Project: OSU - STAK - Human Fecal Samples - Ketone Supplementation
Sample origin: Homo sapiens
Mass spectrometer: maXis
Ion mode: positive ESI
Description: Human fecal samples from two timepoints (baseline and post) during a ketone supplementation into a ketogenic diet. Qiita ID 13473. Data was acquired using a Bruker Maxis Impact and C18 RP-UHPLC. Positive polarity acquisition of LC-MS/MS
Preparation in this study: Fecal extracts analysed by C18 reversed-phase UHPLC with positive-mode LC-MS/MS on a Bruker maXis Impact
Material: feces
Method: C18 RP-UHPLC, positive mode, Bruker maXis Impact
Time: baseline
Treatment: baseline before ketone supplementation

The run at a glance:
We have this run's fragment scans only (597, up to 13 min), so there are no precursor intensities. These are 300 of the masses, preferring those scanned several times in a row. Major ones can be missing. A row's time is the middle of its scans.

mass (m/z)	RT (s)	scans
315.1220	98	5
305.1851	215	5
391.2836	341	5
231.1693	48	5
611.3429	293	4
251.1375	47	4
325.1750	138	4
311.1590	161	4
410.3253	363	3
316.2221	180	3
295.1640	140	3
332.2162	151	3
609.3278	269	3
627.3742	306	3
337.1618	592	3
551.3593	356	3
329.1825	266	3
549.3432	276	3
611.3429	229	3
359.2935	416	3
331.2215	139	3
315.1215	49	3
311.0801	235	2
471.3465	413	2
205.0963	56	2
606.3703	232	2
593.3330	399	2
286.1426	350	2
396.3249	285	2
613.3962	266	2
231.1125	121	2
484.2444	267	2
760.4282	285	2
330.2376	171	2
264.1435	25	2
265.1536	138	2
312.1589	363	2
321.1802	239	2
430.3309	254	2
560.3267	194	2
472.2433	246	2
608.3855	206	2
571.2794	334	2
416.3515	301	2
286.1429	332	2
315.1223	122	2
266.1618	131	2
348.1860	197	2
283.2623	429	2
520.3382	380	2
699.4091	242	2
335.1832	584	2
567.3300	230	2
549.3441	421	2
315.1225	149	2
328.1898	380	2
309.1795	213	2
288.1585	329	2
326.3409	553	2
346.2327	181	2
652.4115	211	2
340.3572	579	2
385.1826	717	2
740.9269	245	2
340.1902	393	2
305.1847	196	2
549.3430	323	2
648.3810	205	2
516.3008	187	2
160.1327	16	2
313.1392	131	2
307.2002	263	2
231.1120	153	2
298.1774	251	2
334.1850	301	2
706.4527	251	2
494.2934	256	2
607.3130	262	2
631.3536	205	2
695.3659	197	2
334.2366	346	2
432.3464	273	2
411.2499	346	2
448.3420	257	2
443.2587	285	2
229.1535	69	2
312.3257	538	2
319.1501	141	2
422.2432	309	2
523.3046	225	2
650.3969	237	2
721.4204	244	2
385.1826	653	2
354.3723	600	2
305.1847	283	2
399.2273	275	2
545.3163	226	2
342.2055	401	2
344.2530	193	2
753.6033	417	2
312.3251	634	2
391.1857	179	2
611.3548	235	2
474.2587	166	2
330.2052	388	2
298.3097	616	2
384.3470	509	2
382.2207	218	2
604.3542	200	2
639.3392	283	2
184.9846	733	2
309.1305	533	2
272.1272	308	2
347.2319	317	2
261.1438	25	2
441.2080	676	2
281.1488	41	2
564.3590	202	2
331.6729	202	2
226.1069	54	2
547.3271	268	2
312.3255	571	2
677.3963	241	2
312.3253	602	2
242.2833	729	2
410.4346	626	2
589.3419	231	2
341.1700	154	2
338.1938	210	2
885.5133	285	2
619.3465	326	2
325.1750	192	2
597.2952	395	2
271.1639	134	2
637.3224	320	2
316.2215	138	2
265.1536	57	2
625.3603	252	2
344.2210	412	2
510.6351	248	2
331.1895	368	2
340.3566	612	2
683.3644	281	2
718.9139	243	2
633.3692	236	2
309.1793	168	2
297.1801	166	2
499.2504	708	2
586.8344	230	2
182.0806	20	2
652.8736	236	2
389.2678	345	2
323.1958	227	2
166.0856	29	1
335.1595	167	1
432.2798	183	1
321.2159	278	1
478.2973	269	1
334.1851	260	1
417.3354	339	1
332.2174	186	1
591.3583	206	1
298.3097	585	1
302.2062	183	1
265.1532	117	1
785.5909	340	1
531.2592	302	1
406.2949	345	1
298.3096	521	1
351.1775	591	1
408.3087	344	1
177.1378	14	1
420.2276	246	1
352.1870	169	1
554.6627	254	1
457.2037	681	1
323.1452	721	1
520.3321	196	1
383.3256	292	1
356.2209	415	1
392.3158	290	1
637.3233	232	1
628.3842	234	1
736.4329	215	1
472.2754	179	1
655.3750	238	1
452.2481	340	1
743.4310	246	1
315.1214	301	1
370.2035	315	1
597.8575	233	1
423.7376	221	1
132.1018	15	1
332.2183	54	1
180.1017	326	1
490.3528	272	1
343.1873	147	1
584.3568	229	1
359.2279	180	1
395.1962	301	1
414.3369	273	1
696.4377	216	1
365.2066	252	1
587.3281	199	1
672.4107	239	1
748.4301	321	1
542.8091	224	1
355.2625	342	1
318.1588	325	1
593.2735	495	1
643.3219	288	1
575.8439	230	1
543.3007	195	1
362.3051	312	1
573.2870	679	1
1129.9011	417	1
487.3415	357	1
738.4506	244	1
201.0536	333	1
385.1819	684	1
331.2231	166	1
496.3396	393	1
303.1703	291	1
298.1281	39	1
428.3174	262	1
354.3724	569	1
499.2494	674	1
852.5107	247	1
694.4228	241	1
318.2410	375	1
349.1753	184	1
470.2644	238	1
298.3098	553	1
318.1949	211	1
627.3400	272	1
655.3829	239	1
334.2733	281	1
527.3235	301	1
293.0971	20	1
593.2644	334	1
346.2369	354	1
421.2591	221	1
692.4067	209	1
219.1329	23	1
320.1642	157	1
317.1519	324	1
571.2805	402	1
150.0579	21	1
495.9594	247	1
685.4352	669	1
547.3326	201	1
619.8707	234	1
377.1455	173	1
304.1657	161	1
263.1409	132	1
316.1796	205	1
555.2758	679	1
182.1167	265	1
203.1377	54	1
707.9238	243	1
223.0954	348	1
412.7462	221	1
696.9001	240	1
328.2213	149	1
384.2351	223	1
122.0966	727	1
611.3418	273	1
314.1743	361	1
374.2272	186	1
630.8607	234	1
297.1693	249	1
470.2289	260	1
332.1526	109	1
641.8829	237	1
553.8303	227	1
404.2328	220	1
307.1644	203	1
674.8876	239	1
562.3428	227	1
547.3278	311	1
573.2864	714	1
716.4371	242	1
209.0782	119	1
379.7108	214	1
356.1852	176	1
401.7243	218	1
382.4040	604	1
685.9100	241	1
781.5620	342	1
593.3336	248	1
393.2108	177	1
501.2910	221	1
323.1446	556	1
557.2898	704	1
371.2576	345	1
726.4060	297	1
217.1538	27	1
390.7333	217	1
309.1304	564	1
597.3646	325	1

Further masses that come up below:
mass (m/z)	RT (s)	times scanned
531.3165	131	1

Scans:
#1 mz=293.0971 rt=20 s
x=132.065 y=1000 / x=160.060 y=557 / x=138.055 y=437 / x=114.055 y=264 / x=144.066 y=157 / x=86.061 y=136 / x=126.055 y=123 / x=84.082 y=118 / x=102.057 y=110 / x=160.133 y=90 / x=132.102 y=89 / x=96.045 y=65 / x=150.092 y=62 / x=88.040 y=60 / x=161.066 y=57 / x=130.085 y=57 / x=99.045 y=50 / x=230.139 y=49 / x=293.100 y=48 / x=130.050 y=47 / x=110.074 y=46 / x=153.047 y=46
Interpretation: [M+H]+ of C10H16N2O8; best candidate, uncertain: EDTA, O=C(O)CN(CCN(CC(=O)O)CC(=O)O)CC(=O)O. Estimated probability 0.58.
Assigned peaks:
96.045 C5H6NO+
114.055 C5H8NO2+
126.055 C6H8NO2+
130.050 C5H8NO3+
130.085 C6H12NO2+
132.065 C5H10NO3+
132.102 C6H14NO2+
138.055 C7H8NO2+
144.066 C6H10NO3+
150.092 C9H12NO+
160.060 C6H10NO4+
293.100 C10H17N2O8+ (precursor)
Ranked candidates for C10H16N2O8 [M+H]+:
EDTA, O=C(O)CN(CCN(CC(=O)O)CC(=O)O)CC(=O)O: 0.58
none of these: 0.42

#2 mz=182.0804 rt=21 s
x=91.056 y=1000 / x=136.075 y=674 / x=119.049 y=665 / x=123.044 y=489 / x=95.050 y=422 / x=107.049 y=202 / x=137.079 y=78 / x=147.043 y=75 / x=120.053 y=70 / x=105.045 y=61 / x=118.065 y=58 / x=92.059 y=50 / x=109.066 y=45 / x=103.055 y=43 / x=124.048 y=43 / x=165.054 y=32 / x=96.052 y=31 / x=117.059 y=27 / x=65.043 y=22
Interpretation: Neutral formula C9H11NO3 ([M+H]+); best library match Tyrosine, SMILES NC(Cc1ccc(O)cc1)C(=O)O. No standard was run, so an isomer is possible.
Assigned peaks:
103.055 C8H7+
107.049 C7H7O+ hydroxybenzyl
109.066 C7H9O+ (*Cc1ccc(O)cc1)
118.065 C8H8N+
119.049 C8H7O+
123.044 C7H7O2+
136.075 C8H10NO+ tyrosine immonium
147.043 C9H7O2+
165.054 C9H9O3+

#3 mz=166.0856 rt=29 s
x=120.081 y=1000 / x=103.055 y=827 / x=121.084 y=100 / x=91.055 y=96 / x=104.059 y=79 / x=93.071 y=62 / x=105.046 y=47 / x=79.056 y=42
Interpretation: C9H11NO2, seen as [M+H]+. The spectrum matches Phenylalanine, NC(Cc1ccccc1)C(=O)O (MSI level 2).
Assigned peaks:
103.055 C8H7+
120.081 C8H10N+ phenylalanine immonium

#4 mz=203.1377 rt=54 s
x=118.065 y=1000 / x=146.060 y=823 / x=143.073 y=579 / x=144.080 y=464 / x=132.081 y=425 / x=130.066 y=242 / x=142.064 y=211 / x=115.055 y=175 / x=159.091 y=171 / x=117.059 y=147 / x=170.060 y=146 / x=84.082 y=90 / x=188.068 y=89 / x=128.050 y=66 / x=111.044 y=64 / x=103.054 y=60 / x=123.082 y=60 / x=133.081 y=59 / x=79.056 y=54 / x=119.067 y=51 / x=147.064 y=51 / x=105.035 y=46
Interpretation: Tentatively Ala-Leu, CC(C)CC(NC(=O)C(C)N)C(=O)O or a related isomer (C9H18N2O3, [M+H]+). Much of the strong signal is not assigned to this ion.

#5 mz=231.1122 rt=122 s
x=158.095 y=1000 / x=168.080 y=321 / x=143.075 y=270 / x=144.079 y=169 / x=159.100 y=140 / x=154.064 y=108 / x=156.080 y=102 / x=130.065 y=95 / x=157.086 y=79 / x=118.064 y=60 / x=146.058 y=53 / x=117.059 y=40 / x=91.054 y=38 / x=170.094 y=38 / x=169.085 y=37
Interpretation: Neutral formula C13H14N2O2 ([M+H]+); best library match Tetrahydroharman-3-carboxylic acid, SMILES c12c([nH]c3ccccc13)C(C)NC(C(=O)O)C2.
Assigned peaks:
130.065 C9H8N+ indolylmethyl (quinolinium)
154.064 C11H8N+
156.080 C11H10N+
158.095 C11H12N+
168.080 C12H10N+

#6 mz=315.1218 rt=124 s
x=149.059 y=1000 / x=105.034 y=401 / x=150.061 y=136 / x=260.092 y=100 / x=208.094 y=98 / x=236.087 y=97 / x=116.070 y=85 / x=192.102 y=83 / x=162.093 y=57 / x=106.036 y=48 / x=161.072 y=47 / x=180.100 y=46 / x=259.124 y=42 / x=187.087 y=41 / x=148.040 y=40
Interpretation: [M+H]+ of C18H18O5; best candidate, uncertain: Diethylene glycol dibenzoate, O=C(OCCOCCOC(=O)c1ccccc1)c1ccccc1. A better scan would help confirm this. Estimated probability 0.65.
Assigned peaks:
105.034 C7H5O+
149.059 C9H9O2+
Ranked candidates for C18H18O5 [M+H]+:
Diethylene glycol dibenzoate, O=C(OCCOCCOC(=O)c1ccccc1)c1ccccc1: 0.65
none of these: 0.35

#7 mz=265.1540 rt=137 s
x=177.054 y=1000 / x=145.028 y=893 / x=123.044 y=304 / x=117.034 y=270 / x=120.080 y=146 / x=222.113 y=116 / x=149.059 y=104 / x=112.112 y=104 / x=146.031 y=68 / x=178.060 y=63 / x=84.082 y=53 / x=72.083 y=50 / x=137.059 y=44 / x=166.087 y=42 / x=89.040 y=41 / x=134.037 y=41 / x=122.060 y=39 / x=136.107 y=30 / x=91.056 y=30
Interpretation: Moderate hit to Feruloylputrescine, COc1cc(C=CC(=O)NCCCCN)ccc1O; C14H20N2O3 as [M+H]+. The formula is firmer than the structure.
Assigned peaks:
117.034 C8H5O+
145.028 C9H5O2+
149.059 C9H9O2+
177.054 C10H9O3+

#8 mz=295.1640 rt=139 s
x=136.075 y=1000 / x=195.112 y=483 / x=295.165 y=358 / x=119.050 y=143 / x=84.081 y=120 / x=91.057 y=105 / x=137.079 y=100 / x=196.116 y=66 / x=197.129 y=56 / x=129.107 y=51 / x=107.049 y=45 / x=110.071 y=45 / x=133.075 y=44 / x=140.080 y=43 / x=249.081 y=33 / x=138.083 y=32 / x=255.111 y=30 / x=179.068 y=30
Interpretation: Putatively H-Tyr-Ile-OH (C15H22N2O4, [M+H]+): CCC(C)C(NC(=O)C(N)Cc1ccc(O)cc1)C(=O)O Stereochemistry is not determined.
Assigned peaks:
84.081 C5H10N+
107.049 C7H7O+
133.075 C8H9N2+
136.075 C8H10NO+
195.112 C10H15N2O2+
295.165 C15H23N2O4+ (precursor)

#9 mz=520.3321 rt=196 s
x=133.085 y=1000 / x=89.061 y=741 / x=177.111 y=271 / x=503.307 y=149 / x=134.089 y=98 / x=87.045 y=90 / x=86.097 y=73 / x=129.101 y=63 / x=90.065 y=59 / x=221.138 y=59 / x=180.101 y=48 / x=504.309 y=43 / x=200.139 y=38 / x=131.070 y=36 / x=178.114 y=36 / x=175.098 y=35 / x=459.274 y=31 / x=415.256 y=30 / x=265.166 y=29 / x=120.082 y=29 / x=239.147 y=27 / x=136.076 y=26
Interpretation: [M+NH4]+ of C22H46O12, probably undecaethylene glycol, OCCOCCOCCOCCOCCOCCOCCOCCOCCOCCOCCO. Estimated probability 0.83. Likely class: Organooxygen compounds.
Assigned peaks:
133.085 C6H13O3+ (*CCOCCOCCO)
221.138 C10H21O5+ (*CCOCCOCCOCCOCCO)
503.307 C22H47O12+
Ranked candidates for C22H46O12 [M+NH4]+:
undecaethylene glycol, OCCOCCOCCOCCOCCOCCOCCOCCOCCOCCOCCO: 0.83
none of these: 0.17

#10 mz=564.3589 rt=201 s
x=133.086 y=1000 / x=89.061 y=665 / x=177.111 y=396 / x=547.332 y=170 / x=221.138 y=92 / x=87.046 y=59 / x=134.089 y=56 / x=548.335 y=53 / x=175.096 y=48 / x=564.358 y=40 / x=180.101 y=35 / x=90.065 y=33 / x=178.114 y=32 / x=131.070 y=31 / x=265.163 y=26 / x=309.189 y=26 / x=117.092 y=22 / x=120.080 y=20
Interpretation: Putatively dodecaethylene glycol (C24H50O13, [M+NH4]+): OCCOCCOCCOCCOCCOCCOCCOCCOCCOCCOCCOCCO Isomers are not excluded.
Assigned peaks:
131.070 C6H11O3+
133.086 C6H13O3+ (*CCOCCOCCO)
175.096 C8H15O4+
177.111 C8H17O4+ (*CCOCCOCCOCCO)
221.138 C10H21O5+ (*CCOCCOCCOCCOCCO)
265.163 C12H25O6+ (*CCOCCOCCOCCOCCOCCO)
309.189 C14H29O7+ (*CCOCCOCCOCCOCCOCCOCCO)
547.332 C24H51O13+
564.358 C24H54NO13+ (precursor)

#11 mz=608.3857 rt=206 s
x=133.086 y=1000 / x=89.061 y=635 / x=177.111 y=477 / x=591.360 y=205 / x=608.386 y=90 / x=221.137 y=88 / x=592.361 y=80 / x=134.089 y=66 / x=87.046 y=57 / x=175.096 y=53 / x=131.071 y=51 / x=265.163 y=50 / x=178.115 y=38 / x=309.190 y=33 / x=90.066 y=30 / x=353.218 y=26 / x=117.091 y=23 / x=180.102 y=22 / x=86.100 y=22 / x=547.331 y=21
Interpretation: [M+NH4]+ of C26H54O14, probably HO-PEG13-OH, OCCOCCOCCOCCOCCOCCOCCOCCOCCOCCOCCOCCOCCO. Estimated probability 0.85.
Assigned peaks:
131.071 C6H11O3+
133.086 C6H13O3+ (*CCOCCOCCO)
175.096 C8H15O4+
177.111 C8H17O4+ (*CCOCCOCCOCCO)
221.137 C10H21O5+ (*CCOCCOCCOCCOCCO)
265.163 C12H25O6+ (*CCOCCOCCOCCOCCOCCO)
591.360 C26H55O14+
608.386 C26H58NO14+ (precursor)
Ranked candidates for C26H54O14 [M+NH4]+:
HO-PEG13-OH, OCCOCCOCCOCCOCCOCCOCCOCCOCCOCCOCCOCCOCCO: 0.85
none of these: 0.15

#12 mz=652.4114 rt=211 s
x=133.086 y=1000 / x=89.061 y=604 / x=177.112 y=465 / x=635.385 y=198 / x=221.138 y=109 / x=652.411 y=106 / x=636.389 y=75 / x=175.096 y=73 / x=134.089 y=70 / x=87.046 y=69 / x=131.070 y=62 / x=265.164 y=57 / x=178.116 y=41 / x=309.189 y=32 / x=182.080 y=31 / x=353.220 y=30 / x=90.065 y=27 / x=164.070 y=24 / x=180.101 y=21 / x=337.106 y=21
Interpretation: [M+NH4]+ of C28H58O15, probably HO-PEG14-OH, OCCOCCOCCOCCOCCOCCOCCOCCOCCOCCOCCOCCOCCOCCO. Estimated probability 0.86.
Assigned peaks:
131.070 C6H11O3+
133.086 C6H13O3+ (*CCOCCOCCO)
175.096 C8H15O4+
177.112 C8H17O4+ (*CCOCCOCCOCCO)
221.138 C10H21O5+ (*CCOCCOCCOCCOCCO)
265.164 C12H25O6+ (*CCOCCOCCOCCOCCOCCO)
635.385 C28H59O15+
652.411 C28H62NO15+ (precursor)
Ranked candidates for C28H58O15 [M+NH4]+:
HO-PEG14-OH, OCCOCCOCCOCCOCCOCCOCCOCCOCCOCCOCCOCCOCCOCCO: 0.86
none of these: 0.14

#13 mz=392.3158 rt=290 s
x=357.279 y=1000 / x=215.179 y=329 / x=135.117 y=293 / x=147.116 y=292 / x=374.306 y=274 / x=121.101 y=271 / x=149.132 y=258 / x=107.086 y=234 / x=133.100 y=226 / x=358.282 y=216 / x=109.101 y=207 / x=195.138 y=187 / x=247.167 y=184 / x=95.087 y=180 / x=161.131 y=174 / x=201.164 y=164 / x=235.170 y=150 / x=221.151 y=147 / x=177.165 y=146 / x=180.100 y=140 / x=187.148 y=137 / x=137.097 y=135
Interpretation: Tentatively CC(CCC(=O)O)C1CCC2C3C(O)CC4CC(N)CCC4(C)C3CCC12C or a related isomer (C24H41NO3, [M+H]+). Estimated probability 0.50.
Assigned peaks:
109.101 C8H13+
121.101 C9H13+
133.100 C10H13+
135.117 C10H15+
137.097 C9H13O+
147.116 C11H15+
149.132 C11H17+
161.131 C12H17+
187.148 C14H19+
195.138 C12H19O2+
201.164 C15H21+
215.179 C16H23+
235.170 C15H23O2+
357.279 C24H37O2+
374.306 C24H40NO2+
Ranked candidates for C24H41NO3 [M+H]+:
CC(CCC(=O)O)C1CCC2C3C(O)CC4CC(N)CCC4(C)C3CCC12C: 0.11
CC(CCC(=O)O)C1CCC2C3CCC4CC(N)CCC4(C)C3CC(O)C12C: 0.08
none of these: 0.81

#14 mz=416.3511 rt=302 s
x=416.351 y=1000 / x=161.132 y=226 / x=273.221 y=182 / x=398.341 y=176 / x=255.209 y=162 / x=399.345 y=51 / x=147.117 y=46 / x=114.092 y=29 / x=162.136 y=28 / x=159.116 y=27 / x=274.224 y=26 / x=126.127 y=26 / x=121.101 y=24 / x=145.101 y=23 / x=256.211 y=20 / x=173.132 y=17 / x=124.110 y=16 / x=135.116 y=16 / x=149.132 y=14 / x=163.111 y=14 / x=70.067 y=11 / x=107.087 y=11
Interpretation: Formula C27H45NO2, ion [M+H]+. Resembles Tomatidine (CC1CCC2(NC1)OC1CC3C4CCC5CC(O)CCC5(C)C4CCC3(C)C1C2C) but not peak for peak; possibly an isomer.
Assigned peaks:
114.092 C6H12NO+
126.127 C8H16N+
135.116 C10H15+
145.101 C11H13+
147.117 C11H15+
159.116 C12H15+
161.132 C12H17+
255.209 C19H27+
273.221 C19H29O+
398.341 C27H44NO+
416.351 C27H46NO2+ (precursor)

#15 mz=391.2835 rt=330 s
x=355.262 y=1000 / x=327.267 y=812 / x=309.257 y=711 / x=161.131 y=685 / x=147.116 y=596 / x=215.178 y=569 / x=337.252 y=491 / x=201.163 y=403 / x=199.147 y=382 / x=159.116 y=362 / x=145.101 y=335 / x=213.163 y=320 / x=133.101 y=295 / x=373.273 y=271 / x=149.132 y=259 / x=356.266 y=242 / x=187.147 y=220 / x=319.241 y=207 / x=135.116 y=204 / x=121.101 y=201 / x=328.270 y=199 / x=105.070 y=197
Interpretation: 12-Ketolithocholic acid, C24H38O4, [M+H]+, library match (level 2). SMILES CC(CCC(=O)O)C1CCC2C3CCC4CC(O)CCC4(C)C3CC(=O)C12C.
Assigned peaks:
105.070 C8H9+
121.101 C9H13+
133.101 C10H13+
135.116 C10H15+
145.101 C11H13+
147.116 C11H15+
149.132 C11H17+
159.116 C12H15+
161.131 C12H17+
187.147 C14H19+
201.163 C15H21+
213.163 C16H21+
215.178 C16H23+
309.257 C23H33+
319.241 C24H31+
327.267 C23H35O+
337.252 C24H33O+
355.262 C24H35O2+
373.273 C24H37O3+

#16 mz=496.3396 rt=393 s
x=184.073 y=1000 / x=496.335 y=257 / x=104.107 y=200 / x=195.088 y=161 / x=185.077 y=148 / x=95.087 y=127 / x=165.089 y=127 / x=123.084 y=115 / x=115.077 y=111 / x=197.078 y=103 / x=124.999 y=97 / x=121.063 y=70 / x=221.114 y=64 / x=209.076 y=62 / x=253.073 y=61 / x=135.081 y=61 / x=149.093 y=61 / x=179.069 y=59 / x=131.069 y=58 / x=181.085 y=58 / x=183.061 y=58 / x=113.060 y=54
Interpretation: lysophosphatidylcholine; LPC 16:0; C24H50NO7P; [M+H]+. The spectrum gives chain length, not branching or attachment site.
Assigned peaks:
104.107 C5H14NO+
113.060 C6H9O2+
124.999 C2H6O4P+
135.081 C9H11O+
181.085 C10H13O3+
184.073 C5H15NO4P+
195.088 C10H13NO3+•
496.335 C24H51NO7P+ (precursor)

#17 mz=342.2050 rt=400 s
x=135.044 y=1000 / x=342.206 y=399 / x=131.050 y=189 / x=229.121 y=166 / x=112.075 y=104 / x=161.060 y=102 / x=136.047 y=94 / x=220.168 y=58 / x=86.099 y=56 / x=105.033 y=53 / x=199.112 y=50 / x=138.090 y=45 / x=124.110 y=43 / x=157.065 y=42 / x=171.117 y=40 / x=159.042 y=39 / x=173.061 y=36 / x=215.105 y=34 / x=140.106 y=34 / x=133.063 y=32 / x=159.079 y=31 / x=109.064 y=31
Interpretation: C21H27NO3, [M+H]+: Pipernonaline or an isomer (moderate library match). O=C(C=CCCCCC=Cc1ccc2c(c1)OCO2)N1CCCCC1.
Assigned peaks:
112.075 C6H10NO+
131.050 C9H7O+
135.044 C8H7O2+
140.106 C8H14NO+
157.065 C11H9O+
159.079 C11H11O+
161.060 C10H9O2+
171.117 C13H15+
199.112 C14H15O+
215.105 C14H15O2+
229.121 C15H17O2+
342.206 C21H28NO3+ (precursor)

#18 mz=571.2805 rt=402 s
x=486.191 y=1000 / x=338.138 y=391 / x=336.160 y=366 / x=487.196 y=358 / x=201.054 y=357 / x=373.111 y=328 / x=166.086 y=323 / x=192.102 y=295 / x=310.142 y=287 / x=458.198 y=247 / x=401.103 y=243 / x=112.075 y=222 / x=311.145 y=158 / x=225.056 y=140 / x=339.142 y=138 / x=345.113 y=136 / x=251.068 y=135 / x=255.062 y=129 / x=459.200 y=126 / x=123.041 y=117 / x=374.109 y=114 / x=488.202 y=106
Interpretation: Tentatively O=C(C1C=CC(c2ccc3c(c2)OCO3)C(C=Cc2ccc3c(c2)OCO3)C1C(=O)N1CCCCC1)N1CCCCC1 or a related isomer (C34H38N2O6, [M+H]+). Estimated probability 0.51.
Assigned peaks:
112.075 C6H10NO+
166.086 C9H12NO2+
192.102 C11H14NO2+
201.054 C12H9O3+
310.142 C16H22O6+•
336.160 C24H20N2+•
338.138 C20H20NO4+
345.113 C22H17O4+
458.198 C31H26N2O2+•
486.191 C29H28NO6+
Ranked candidates for C34H38N2O6 [M+H]+:
O=C(C1C=CC(c2ccc3c(c2)OCO3)C(C=Cc2ccc3c(c2)OCO3)C1C(=O)N1CCCCC1)N1CCCCC1: 0.29
O=C(C1C=CC(c2ccc3c(c2)OCO3)C(C(=O)N2CCCCC2)C1C=Cc1ccc2c(c1)OCO2)N1CCCCC1: 0.13
Pipercyclobutanamide A(rel), O=C(C=CC1C(C=Cc2ccc3c(c2)OCO3)C(C(=O)N2CCCCC2)C1c1ccc2c(c1)OCO2)N1CCCCC1: 0.05
O=C(C=CC1C(c2ccc3c(c2)OCO3)C=CC(C(=O)N2CCCCC2)C1c1ccc2c(c1)OCO2)N1CCCCC1: 0.05
O=C(C1C(C=Cc2ccc3c(c2)OCO3)C(C=Cc2ccc3c(c2)OCO3)C1C(=O)N1CCCCC1)N1CCCCC1: 0.03
none of these: 0.45

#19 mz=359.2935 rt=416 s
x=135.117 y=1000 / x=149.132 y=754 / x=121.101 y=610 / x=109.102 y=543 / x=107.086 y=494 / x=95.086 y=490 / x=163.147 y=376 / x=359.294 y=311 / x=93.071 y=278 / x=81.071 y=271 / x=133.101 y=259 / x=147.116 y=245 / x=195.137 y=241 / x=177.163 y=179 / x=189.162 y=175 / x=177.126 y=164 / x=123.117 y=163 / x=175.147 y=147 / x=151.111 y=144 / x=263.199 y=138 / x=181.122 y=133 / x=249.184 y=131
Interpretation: [M+H-H2O]+ of C24H40O3; best candidate, uncertain: Lithocholic acid, CC(CCC(=O)O)C1CCC2C3CCC4CC(O)CCC4(C)C3CCC12C. Estimated probability 0.60.
Assigned peaks:
95.086 C7H11+
107.086 C8H11+
109.102 C8H13+
121.101 C9H13+
123.117 C9H15+
133.101 C10H13+
135.117 C10H15+
147.116 C11H15+
149.132 C11H17+
151.111 C10H15O+
163.147 C12H19+
175.147 C13H19+
177.126 C12H17O+
177.163 C13H21+
181.122 C11H17O2+
249.184 C16H25O2+
359.294 C24H39O2+ (precursor)
Ranked candidates for C24H40O3 [M+H-H2O]+:
Lithocholic acid, CC(CCC(=O)O)C1CCC2C3CCC4CC(O)CCC4(C)C3CCC12C: 0.60
CC(CCC(=O)O)C1CCC2C3CCC4CCCC(O)C4(C)C3CCC12C: 0.04
7alpha-Hydroxy-5beta-cholan-24-oic Acid, CC(CCC(=O)O)C1CCC2C3C(O)CC4CCCCC4(C)C3CCC12C: 0.03
none of these: 0.33

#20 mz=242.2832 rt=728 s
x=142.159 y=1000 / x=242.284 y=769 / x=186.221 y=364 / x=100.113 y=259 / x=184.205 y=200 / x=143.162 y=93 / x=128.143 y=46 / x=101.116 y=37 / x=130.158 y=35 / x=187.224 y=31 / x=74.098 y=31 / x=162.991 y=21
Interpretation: [M]+ of C16H36N: Tetrabutylammonium, CCCC[N+](CCCC)(CCCC)CCCC. Estimated probability 0.97.
Assigned peaks:
100.113 C6H14N+
128.143 C8H18N+
142.159 C9H20N+
184.205 C12H26N+
186.221 C12H28N+
242.284 C16H36N+ (precursor)
Ranked candidates for C16H36N [M]+:
Tetrabutylammonium, CCCC[N+](CCCC)(CCCC)CCCC: 0.97
none of these: 0.03

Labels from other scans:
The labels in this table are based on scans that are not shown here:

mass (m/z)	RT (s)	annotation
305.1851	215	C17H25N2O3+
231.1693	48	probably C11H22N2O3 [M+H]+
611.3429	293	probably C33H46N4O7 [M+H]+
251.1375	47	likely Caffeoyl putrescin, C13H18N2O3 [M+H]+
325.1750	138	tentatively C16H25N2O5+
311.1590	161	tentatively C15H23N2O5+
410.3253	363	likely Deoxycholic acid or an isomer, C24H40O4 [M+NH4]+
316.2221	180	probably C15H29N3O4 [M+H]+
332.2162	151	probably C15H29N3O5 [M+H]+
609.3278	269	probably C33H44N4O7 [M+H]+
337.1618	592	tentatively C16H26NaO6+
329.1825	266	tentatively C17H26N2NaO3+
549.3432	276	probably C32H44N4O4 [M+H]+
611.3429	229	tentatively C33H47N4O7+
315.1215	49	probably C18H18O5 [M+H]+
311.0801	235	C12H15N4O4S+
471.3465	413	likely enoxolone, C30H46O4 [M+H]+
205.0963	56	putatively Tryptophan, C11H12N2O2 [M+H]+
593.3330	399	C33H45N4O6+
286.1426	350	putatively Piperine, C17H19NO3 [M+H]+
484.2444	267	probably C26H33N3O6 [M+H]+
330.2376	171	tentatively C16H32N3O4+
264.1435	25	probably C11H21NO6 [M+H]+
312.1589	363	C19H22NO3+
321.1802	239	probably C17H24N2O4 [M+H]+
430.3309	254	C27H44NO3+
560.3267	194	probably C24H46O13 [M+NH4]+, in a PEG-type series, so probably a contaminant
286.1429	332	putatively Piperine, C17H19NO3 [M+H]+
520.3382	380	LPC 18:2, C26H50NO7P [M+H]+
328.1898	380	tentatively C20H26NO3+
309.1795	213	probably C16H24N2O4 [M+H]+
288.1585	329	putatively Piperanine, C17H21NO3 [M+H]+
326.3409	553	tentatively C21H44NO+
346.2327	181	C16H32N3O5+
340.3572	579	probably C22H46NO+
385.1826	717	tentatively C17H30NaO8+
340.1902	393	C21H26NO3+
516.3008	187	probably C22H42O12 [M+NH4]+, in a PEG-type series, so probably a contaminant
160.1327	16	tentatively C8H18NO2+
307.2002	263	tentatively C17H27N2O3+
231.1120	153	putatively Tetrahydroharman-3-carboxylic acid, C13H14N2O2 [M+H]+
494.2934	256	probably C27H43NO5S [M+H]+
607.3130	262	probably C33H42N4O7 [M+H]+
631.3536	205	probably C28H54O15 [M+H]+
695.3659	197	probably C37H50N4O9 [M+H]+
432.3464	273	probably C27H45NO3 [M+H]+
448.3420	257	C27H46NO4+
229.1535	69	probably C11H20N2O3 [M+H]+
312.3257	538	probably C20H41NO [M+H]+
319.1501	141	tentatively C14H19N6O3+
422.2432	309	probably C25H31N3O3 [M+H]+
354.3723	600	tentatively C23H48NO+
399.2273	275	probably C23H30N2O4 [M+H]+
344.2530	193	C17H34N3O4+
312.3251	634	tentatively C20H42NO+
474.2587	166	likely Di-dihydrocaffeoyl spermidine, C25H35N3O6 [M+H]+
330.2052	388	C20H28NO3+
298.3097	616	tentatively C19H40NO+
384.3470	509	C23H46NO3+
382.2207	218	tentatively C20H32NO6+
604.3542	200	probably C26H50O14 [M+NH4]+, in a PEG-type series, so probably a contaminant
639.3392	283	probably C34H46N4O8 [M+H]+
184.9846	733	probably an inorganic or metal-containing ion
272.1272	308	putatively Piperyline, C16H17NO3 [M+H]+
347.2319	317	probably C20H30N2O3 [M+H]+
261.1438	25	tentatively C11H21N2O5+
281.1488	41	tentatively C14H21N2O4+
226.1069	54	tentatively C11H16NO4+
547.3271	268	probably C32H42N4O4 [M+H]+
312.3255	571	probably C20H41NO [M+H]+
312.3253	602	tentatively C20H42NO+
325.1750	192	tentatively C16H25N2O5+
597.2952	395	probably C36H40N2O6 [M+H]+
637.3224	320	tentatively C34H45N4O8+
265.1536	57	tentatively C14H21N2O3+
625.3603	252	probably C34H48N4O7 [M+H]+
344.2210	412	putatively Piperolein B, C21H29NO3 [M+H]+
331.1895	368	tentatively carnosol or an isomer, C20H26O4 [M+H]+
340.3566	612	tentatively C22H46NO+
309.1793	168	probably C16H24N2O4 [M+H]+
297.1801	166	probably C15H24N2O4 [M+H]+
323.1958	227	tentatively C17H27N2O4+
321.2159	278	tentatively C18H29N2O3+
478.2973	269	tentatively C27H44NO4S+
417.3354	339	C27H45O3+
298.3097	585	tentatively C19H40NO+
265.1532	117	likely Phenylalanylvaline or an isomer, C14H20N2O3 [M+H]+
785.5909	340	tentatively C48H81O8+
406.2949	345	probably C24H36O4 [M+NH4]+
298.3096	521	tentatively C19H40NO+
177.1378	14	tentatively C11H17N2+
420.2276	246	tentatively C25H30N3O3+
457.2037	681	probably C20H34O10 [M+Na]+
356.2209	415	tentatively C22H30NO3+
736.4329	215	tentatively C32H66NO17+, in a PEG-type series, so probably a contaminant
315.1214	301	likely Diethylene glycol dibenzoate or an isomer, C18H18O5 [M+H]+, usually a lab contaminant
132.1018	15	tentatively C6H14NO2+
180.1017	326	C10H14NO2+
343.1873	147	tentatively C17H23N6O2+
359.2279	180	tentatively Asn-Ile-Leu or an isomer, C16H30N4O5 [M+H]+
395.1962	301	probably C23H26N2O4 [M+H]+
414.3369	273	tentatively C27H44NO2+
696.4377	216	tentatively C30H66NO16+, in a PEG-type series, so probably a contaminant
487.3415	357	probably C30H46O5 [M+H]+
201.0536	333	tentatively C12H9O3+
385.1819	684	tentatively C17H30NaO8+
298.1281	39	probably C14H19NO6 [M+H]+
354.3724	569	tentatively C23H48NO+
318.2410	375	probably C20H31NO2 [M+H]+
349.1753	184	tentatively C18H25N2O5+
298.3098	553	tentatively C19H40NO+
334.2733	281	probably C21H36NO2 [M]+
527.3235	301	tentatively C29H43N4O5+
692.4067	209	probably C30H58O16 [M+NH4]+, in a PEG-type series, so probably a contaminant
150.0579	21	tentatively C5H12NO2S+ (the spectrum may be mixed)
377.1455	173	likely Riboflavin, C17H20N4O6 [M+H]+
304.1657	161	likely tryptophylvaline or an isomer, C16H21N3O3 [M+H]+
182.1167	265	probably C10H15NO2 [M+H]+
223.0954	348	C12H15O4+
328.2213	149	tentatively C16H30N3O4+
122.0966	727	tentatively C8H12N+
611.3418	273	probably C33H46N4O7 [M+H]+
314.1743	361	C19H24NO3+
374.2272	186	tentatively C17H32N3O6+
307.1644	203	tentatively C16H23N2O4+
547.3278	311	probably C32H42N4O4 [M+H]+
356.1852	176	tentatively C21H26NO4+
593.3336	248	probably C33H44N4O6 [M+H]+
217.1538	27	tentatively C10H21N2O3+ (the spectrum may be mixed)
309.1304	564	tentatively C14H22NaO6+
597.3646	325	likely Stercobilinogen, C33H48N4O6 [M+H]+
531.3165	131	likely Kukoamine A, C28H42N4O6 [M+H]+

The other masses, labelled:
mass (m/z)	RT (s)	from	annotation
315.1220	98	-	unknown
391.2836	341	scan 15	putatively 12-Ketolithocholic acid, C24H38O4 [M+H]+
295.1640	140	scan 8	putatively H-Tyr-Ile-OH or an isomer, C15H22N2O4 [M+H]+
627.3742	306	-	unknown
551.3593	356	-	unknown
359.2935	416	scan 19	tentatively Lithocholic acid, C24H40O3 [M+H-H2O]+
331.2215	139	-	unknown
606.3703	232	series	likely an ethoxylated polymer, one of a series with steps of C2H4O
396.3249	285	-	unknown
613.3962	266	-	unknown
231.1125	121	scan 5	putatively Tetrahydroharman-3-carboxylic acid, C13H14N2O2 [M+H]+
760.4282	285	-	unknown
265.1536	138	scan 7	tentatively Feruloylputrescine or an isomer, C14H20N2O3 [M+H]+
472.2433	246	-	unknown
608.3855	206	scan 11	likely HO-PEG13-OH, C26H54O14 [M+NH4]+, usually a lab contaminant
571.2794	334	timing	probably [2M+H]+ of the molecule that gives 286.1429 (putatively Piperine)
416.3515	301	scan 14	tentatively Tomatidine or an isomer, C27H45NO2 [M+H]+
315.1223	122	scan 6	tentatively Diethylene glycol dibenzoate, C18H18O5 [M+H]+, usually a lab contaminant
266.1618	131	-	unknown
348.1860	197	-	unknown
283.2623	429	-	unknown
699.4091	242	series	likely an ethoxylated polymer, one of a series with steps of C2H4O
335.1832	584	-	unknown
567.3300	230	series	likely an ethoxylated polymer, one of a series with steps of C2H4O
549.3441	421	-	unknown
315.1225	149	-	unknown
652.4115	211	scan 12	likely HO-PEG14-OH, C28H58O15 [M+NH4]+, usually a lab contaminant
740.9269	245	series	likely an ethoxylated polymer, one of a series with steps of C2H4O
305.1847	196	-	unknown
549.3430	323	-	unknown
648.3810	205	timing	probably [M+NH4]+ of the molecule that gives 631.3536 (C28H54O15)
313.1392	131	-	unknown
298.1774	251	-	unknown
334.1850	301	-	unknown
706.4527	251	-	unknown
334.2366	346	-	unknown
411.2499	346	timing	probably [M+Na]+ of the molecule that gives 406.2949 (C24H36O4)
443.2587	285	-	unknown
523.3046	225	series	likely an ethoxylated polymer, one of a series with steps of C2H4O
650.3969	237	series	likely an ethoxylated polymer, one of a series with steps of C2H4O
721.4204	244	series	likely an ethoxylated polymer, one of a series with steps of C2H4O
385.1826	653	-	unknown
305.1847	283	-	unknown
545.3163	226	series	likely an ethoxylated polymer, one of a series with steps of C2H4O
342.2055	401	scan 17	tentatively Pipernonaline or an isomer, C21H27NO3 [M+H]+
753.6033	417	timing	probably [2M+H]+ of the molecule that gives 359.2935 (tentatively Lithocholic acid)
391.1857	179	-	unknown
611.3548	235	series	likely an ethoxylated polymer, one of a series with steps of C2H4O
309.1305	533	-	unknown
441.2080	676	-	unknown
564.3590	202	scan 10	putatively dodecaethylene glycol, C24H50O13 [M+NH4]+, usually a lab contaminant
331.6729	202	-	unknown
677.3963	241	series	likely an ethoxylated polymer, one of a series with steps of C2H4O
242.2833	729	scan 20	Tetrabutylammonium, C16H36N [M]+, usually a lab contaminant
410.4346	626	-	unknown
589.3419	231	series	likely an ethoxylated polymer, one of a series with steps of C2H4O
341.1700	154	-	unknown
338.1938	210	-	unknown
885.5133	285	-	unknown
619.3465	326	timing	probably [M+Na]+ of the molecule that gives 597.3646 (likely Stercobilinogen)
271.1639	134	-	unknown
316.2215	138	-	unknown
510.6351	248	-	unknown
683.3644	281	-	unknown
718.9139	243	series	likely an ethoxylated polymer, one of a series with steps of C2H4O
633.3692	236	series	likely an ethoxylated polymer, one of a series with steps of C2H4O
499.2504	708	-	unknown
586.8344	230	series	likely an ethoxylated polymer, one of a series with steps of C2H4O
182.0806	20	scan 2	putatively Tyrosine, C9H11NO3 [M+H]+
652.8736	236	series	likely an ethoxylated polymer, one of a series with steps of C2H4O
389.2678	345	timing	probably [M+H]+ of the molecule that gives 406.2949 (C24H36O4)
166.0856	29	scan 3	putatively Phenylalanine, C9H11NO2 [M+H]+
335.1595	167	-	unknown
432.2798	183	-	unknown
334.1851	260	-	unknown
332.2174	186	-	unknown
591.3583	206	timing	probably [M+H]+ of the molecule that gives 608.3855 (likely HO-PEG13-OH), usually a lab contaminant
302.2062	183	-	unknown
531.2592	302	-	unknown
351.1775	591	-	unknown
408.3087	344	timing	probably [M+NH4]+ of the molecule that gives 391.2836 (putatively 12-Ketolithocholic acid)
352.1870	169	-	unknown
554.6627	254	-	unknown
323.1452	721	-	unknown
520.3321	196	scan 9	likely undecaethylene glycol, C22H46O12 [M+NH4]+, usually a lab contaminant
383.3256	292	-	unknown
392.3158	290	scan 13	tentatively CC(CCC(=O)O)C1CCC2C3C(O)CC4CC(N)CCC4(C)C3CCC12C or an isomer, C24H41NO3 [M+H]+
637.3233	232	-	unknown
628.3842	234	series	likely an ethoxylated polymer, one of a series with steps of C2H4O
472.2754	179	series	likely an ethoxylated polymer, one of a series with steps of C2H4O
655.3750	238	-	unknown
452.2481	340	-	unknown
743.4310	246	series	likely an ethoxylated polymer, one of a series with steps of C2H4O
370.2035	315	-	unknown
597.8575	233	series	likely an ethoxylated polymer, one of a series with steps of C2H4O
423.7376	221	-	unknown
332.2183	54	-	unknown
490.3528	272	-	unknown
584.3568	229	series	likely an ethoxylated polymer, one of a series with steps of C2H4O
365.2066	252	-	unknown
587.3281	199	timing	probably [M+H]+ of the molecule that gives 604.3542 (C26H50O14), in a PEG-type series, so probably a contaminant
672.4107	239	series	likely an ethoxylated polymer, one of a series with steps of C2H4O
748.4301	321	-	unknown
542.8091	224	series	likely an ethoxylated polymer, one of a series with steps of C2H4O
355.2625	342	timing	probably [M+H-2H2O]+ of the molecule that gives 391.2836 (putatively 12-Ketolithocholic acid)
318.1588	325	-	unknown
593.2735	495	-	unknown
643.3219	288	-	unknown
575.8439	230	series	likely an ethoxylated polymer, one of a series with steps of C2H4O
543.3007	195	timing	probably [M+H]+ of the molecule that gives 560.3267 (C24H46O13), in a PEG-type series, so probably a contaminant
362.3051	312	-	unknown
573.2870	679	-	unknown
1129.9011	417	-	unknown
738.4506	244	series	likely an ethoxylated polymer, one of a series with steps of C2H4O
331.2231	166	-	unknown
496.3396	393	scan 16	LPC 16:0, C24H50NO7P [M+H]+
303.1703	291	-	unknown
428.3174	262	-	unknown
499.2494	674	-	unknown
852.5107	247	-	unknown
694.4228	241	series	likely an ethoxylated polymer, one of a series with steps of C2H4O
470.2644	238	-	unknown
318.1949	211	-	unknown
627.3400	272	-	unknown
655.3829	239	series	likely an ethoxylated polymer, one of a series with steps of C2H4O
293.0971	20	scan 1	tentatively EDTA, C10H16N2O8 [M+H]+, usually a lab contaminant
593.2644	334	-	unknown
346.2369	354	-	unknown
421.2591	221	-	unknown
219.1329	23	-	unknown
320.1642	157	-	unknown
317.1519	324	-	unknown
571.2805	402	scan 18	tentatively O=C(C1C=CC(c2ccc3c(c2)OCO3)C(C=Cc2ccc3c(c2)OCO3)C1C(=O)N1CCCCC1)N1CCCCC1 or an isomer, C34H38N2O6 [M+H]+
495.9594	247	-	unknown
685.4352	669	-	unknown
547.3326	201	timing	probably [M+H]+ of the molecule that gives 564.3590 (putatively dodecaethylene glycol), usually a lab contaminant
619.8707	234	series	likely an ethoxylated polymer, one of a series with steps of C2H4O
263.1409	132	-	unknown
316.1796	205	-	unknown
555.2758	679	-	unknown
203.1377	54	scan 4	tentatively Ala-Leu or an isomer, C9H18N2O3 [M+H]+ (the spectrum may be mixed)
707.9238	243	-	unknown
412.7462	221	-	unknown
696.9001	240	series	likely an ethoxylated polymer, one of a series with steps of C2H4O
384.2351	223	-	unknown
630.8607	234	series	likely an ethoxylated polymer, one of a series with steps of C2H4O
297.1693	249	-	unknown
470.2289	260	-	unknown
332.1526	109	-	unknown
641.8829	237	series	likely an ethoxylated polymer, one of a series with steps of C2H4O
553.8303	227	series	likely an ethoxylated polymer, one of a series with steps of C2H4O
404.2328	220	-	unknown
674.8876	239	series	likely an ethoxylated polymer, one of a series with steps of C2H4O
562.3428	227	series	likely an ethoxylated polymer, one of a series with steps of C2H4O
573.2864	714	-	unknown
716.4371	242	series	likely an ethoxylated polymer, one of a series with steps of C2H4O
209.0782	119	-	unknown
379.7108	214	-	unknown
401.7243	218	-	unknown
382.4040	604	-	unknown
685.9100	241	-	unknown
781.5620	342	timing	probably [2M+H]+ of the molecule that gives 391.2836 (putatively 12-Ketolithocholic acid)
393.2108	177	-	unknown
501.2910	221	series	likely an ethoxylated polymer, one of a series with steps of C2H4O
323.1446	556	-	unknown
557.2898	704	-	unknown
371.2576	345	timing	probably [M+H-H2O]+ of the molecule that gives 406.2949 (C24H36O4)
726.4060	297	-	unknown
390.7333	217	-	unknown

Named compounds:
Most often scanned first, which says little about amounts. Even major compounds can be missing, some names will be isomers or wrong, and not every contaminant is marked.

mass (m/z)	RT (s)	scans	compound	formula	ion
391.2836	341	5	putatively 12-Ketolithocholic acid	C24H38O4	[M+H]+
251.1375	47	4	likely Caffeoyl putrescin	C13H18N2O3	[M+H]+
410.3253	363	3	likely Deoxycholic acid or an isomer	C24H40O4	[M+NH4]+
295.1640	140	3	putatively H-Tyr-Ile-OH or an isomer	C15H22N2O4	[M+H]+
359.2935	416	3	tentatively Lithocholic acid	C24H40O3	[M+H-H2O]+
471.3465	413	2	likely enoxolone	C30H46O4	[M+H]+
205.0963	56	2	putatively Tryptophan	C11H12N2O2	[M+H]+
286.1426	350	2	putatively Piperine	C17H19NO3	[M+H]+
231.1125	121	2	putatively Tetrahydroharman-3-carboxylic acid	C13H14N2O2	[M+H]+
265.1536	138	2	tentatively Feruloylputrescine or an isomer	C14H20N2O3	[M+H]+
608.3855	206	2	likely HO-PEG13-OH, usually a lab contaminant	C26H54O14	[M+NH4]+
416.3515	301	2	tentatively Tomatidine or an isomer	C27H45NO2	[M+H]+
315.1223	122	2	tentatively Diethylene glycol dibenzoate, usually a lab contaminant	C18H18O5	[M+H]+
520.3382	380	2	LPC 18:2	C26H50NO7P	[M+H]+
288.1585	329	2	putatively Piperanine	C17H21NO3	[M+H]+
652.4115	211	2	likely HO-PEG14-OH, usually a lab contaminant	C28H58O15	[M+NH4]+
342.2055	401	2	tentatively Pipernonaline or an isomer	C21H27NO3	[M+H]+
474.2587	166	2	likely Di-dihydrocaffeoyl spermidine	C25H35N3O6	[M+H]+
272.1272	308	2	putatively Piperyline	C16H17NO3	[M+H]+
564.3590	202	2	putatively dodecaethylene glycol, usually a lab contaminant	C24H50O13	[M+NH4]+
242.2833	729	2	Tetrabutylammonium, usually a lab contaminant	C16H36N	[M]+
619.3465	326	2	likely Stercobilinogen	C33H48N4O6	probably [M+Na]+
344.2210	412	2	putatively Piperolein B	C21H29NO3	[M+H]+
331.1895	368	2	tentatively carnosol or an isomer	C20H26O4	[M+H]+
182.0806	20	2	putatively Tyrosine	C9H11NO3	[M+H]+
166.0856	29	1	putatively Phenylalanine	C9H11NO2	[M+H]+
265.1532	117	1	likely Phenylalanylvaline or an isomer	C14H20N2O3	[M+H]+
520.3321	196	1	likely undecaethylene glycol, usually a lab contaminant	C22H46O12	[M+NH4]+
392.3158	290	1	tentatively CC(CCC(=O)O)C1CCC2C3C(O)CC4CC(N)CCC4(C)C3CCC12C or an isomer	C24H41NO3	[M+H]+
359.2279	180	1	tentatively Asn-Ile-Leu or an isomer	C16H30N4O5	[M+H]+
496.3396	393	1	LPC 16:0	C24H50NO7P	[M+H]+
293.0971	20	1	tentatively EDTA, usually a lab contaminant	C10H16N2O8	[M+H]+
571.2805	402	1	tentatively O=C(C1C=CC(c2ccc3c(c2)OCO3)C(C=Cc2ccc3c(c2)OCO3)C1C(=O)N1CCCCC1)N1CCCCC1 or an isomer	C34H38N2O6	[M+H]+
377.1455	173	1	likely Riboflavin	C17H20N4O6	[M+H]+
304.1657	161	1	likely tryptophylvaline or an isomer	C16H21N3O3	[M+H]+
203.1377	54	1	tentatively Ala-Leu or an isomer (the spectrum may be mixed)	C9H18N2O3	[M+H]+
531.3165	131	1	likely Kukoamine A	C28H42N4O6	[M+H]+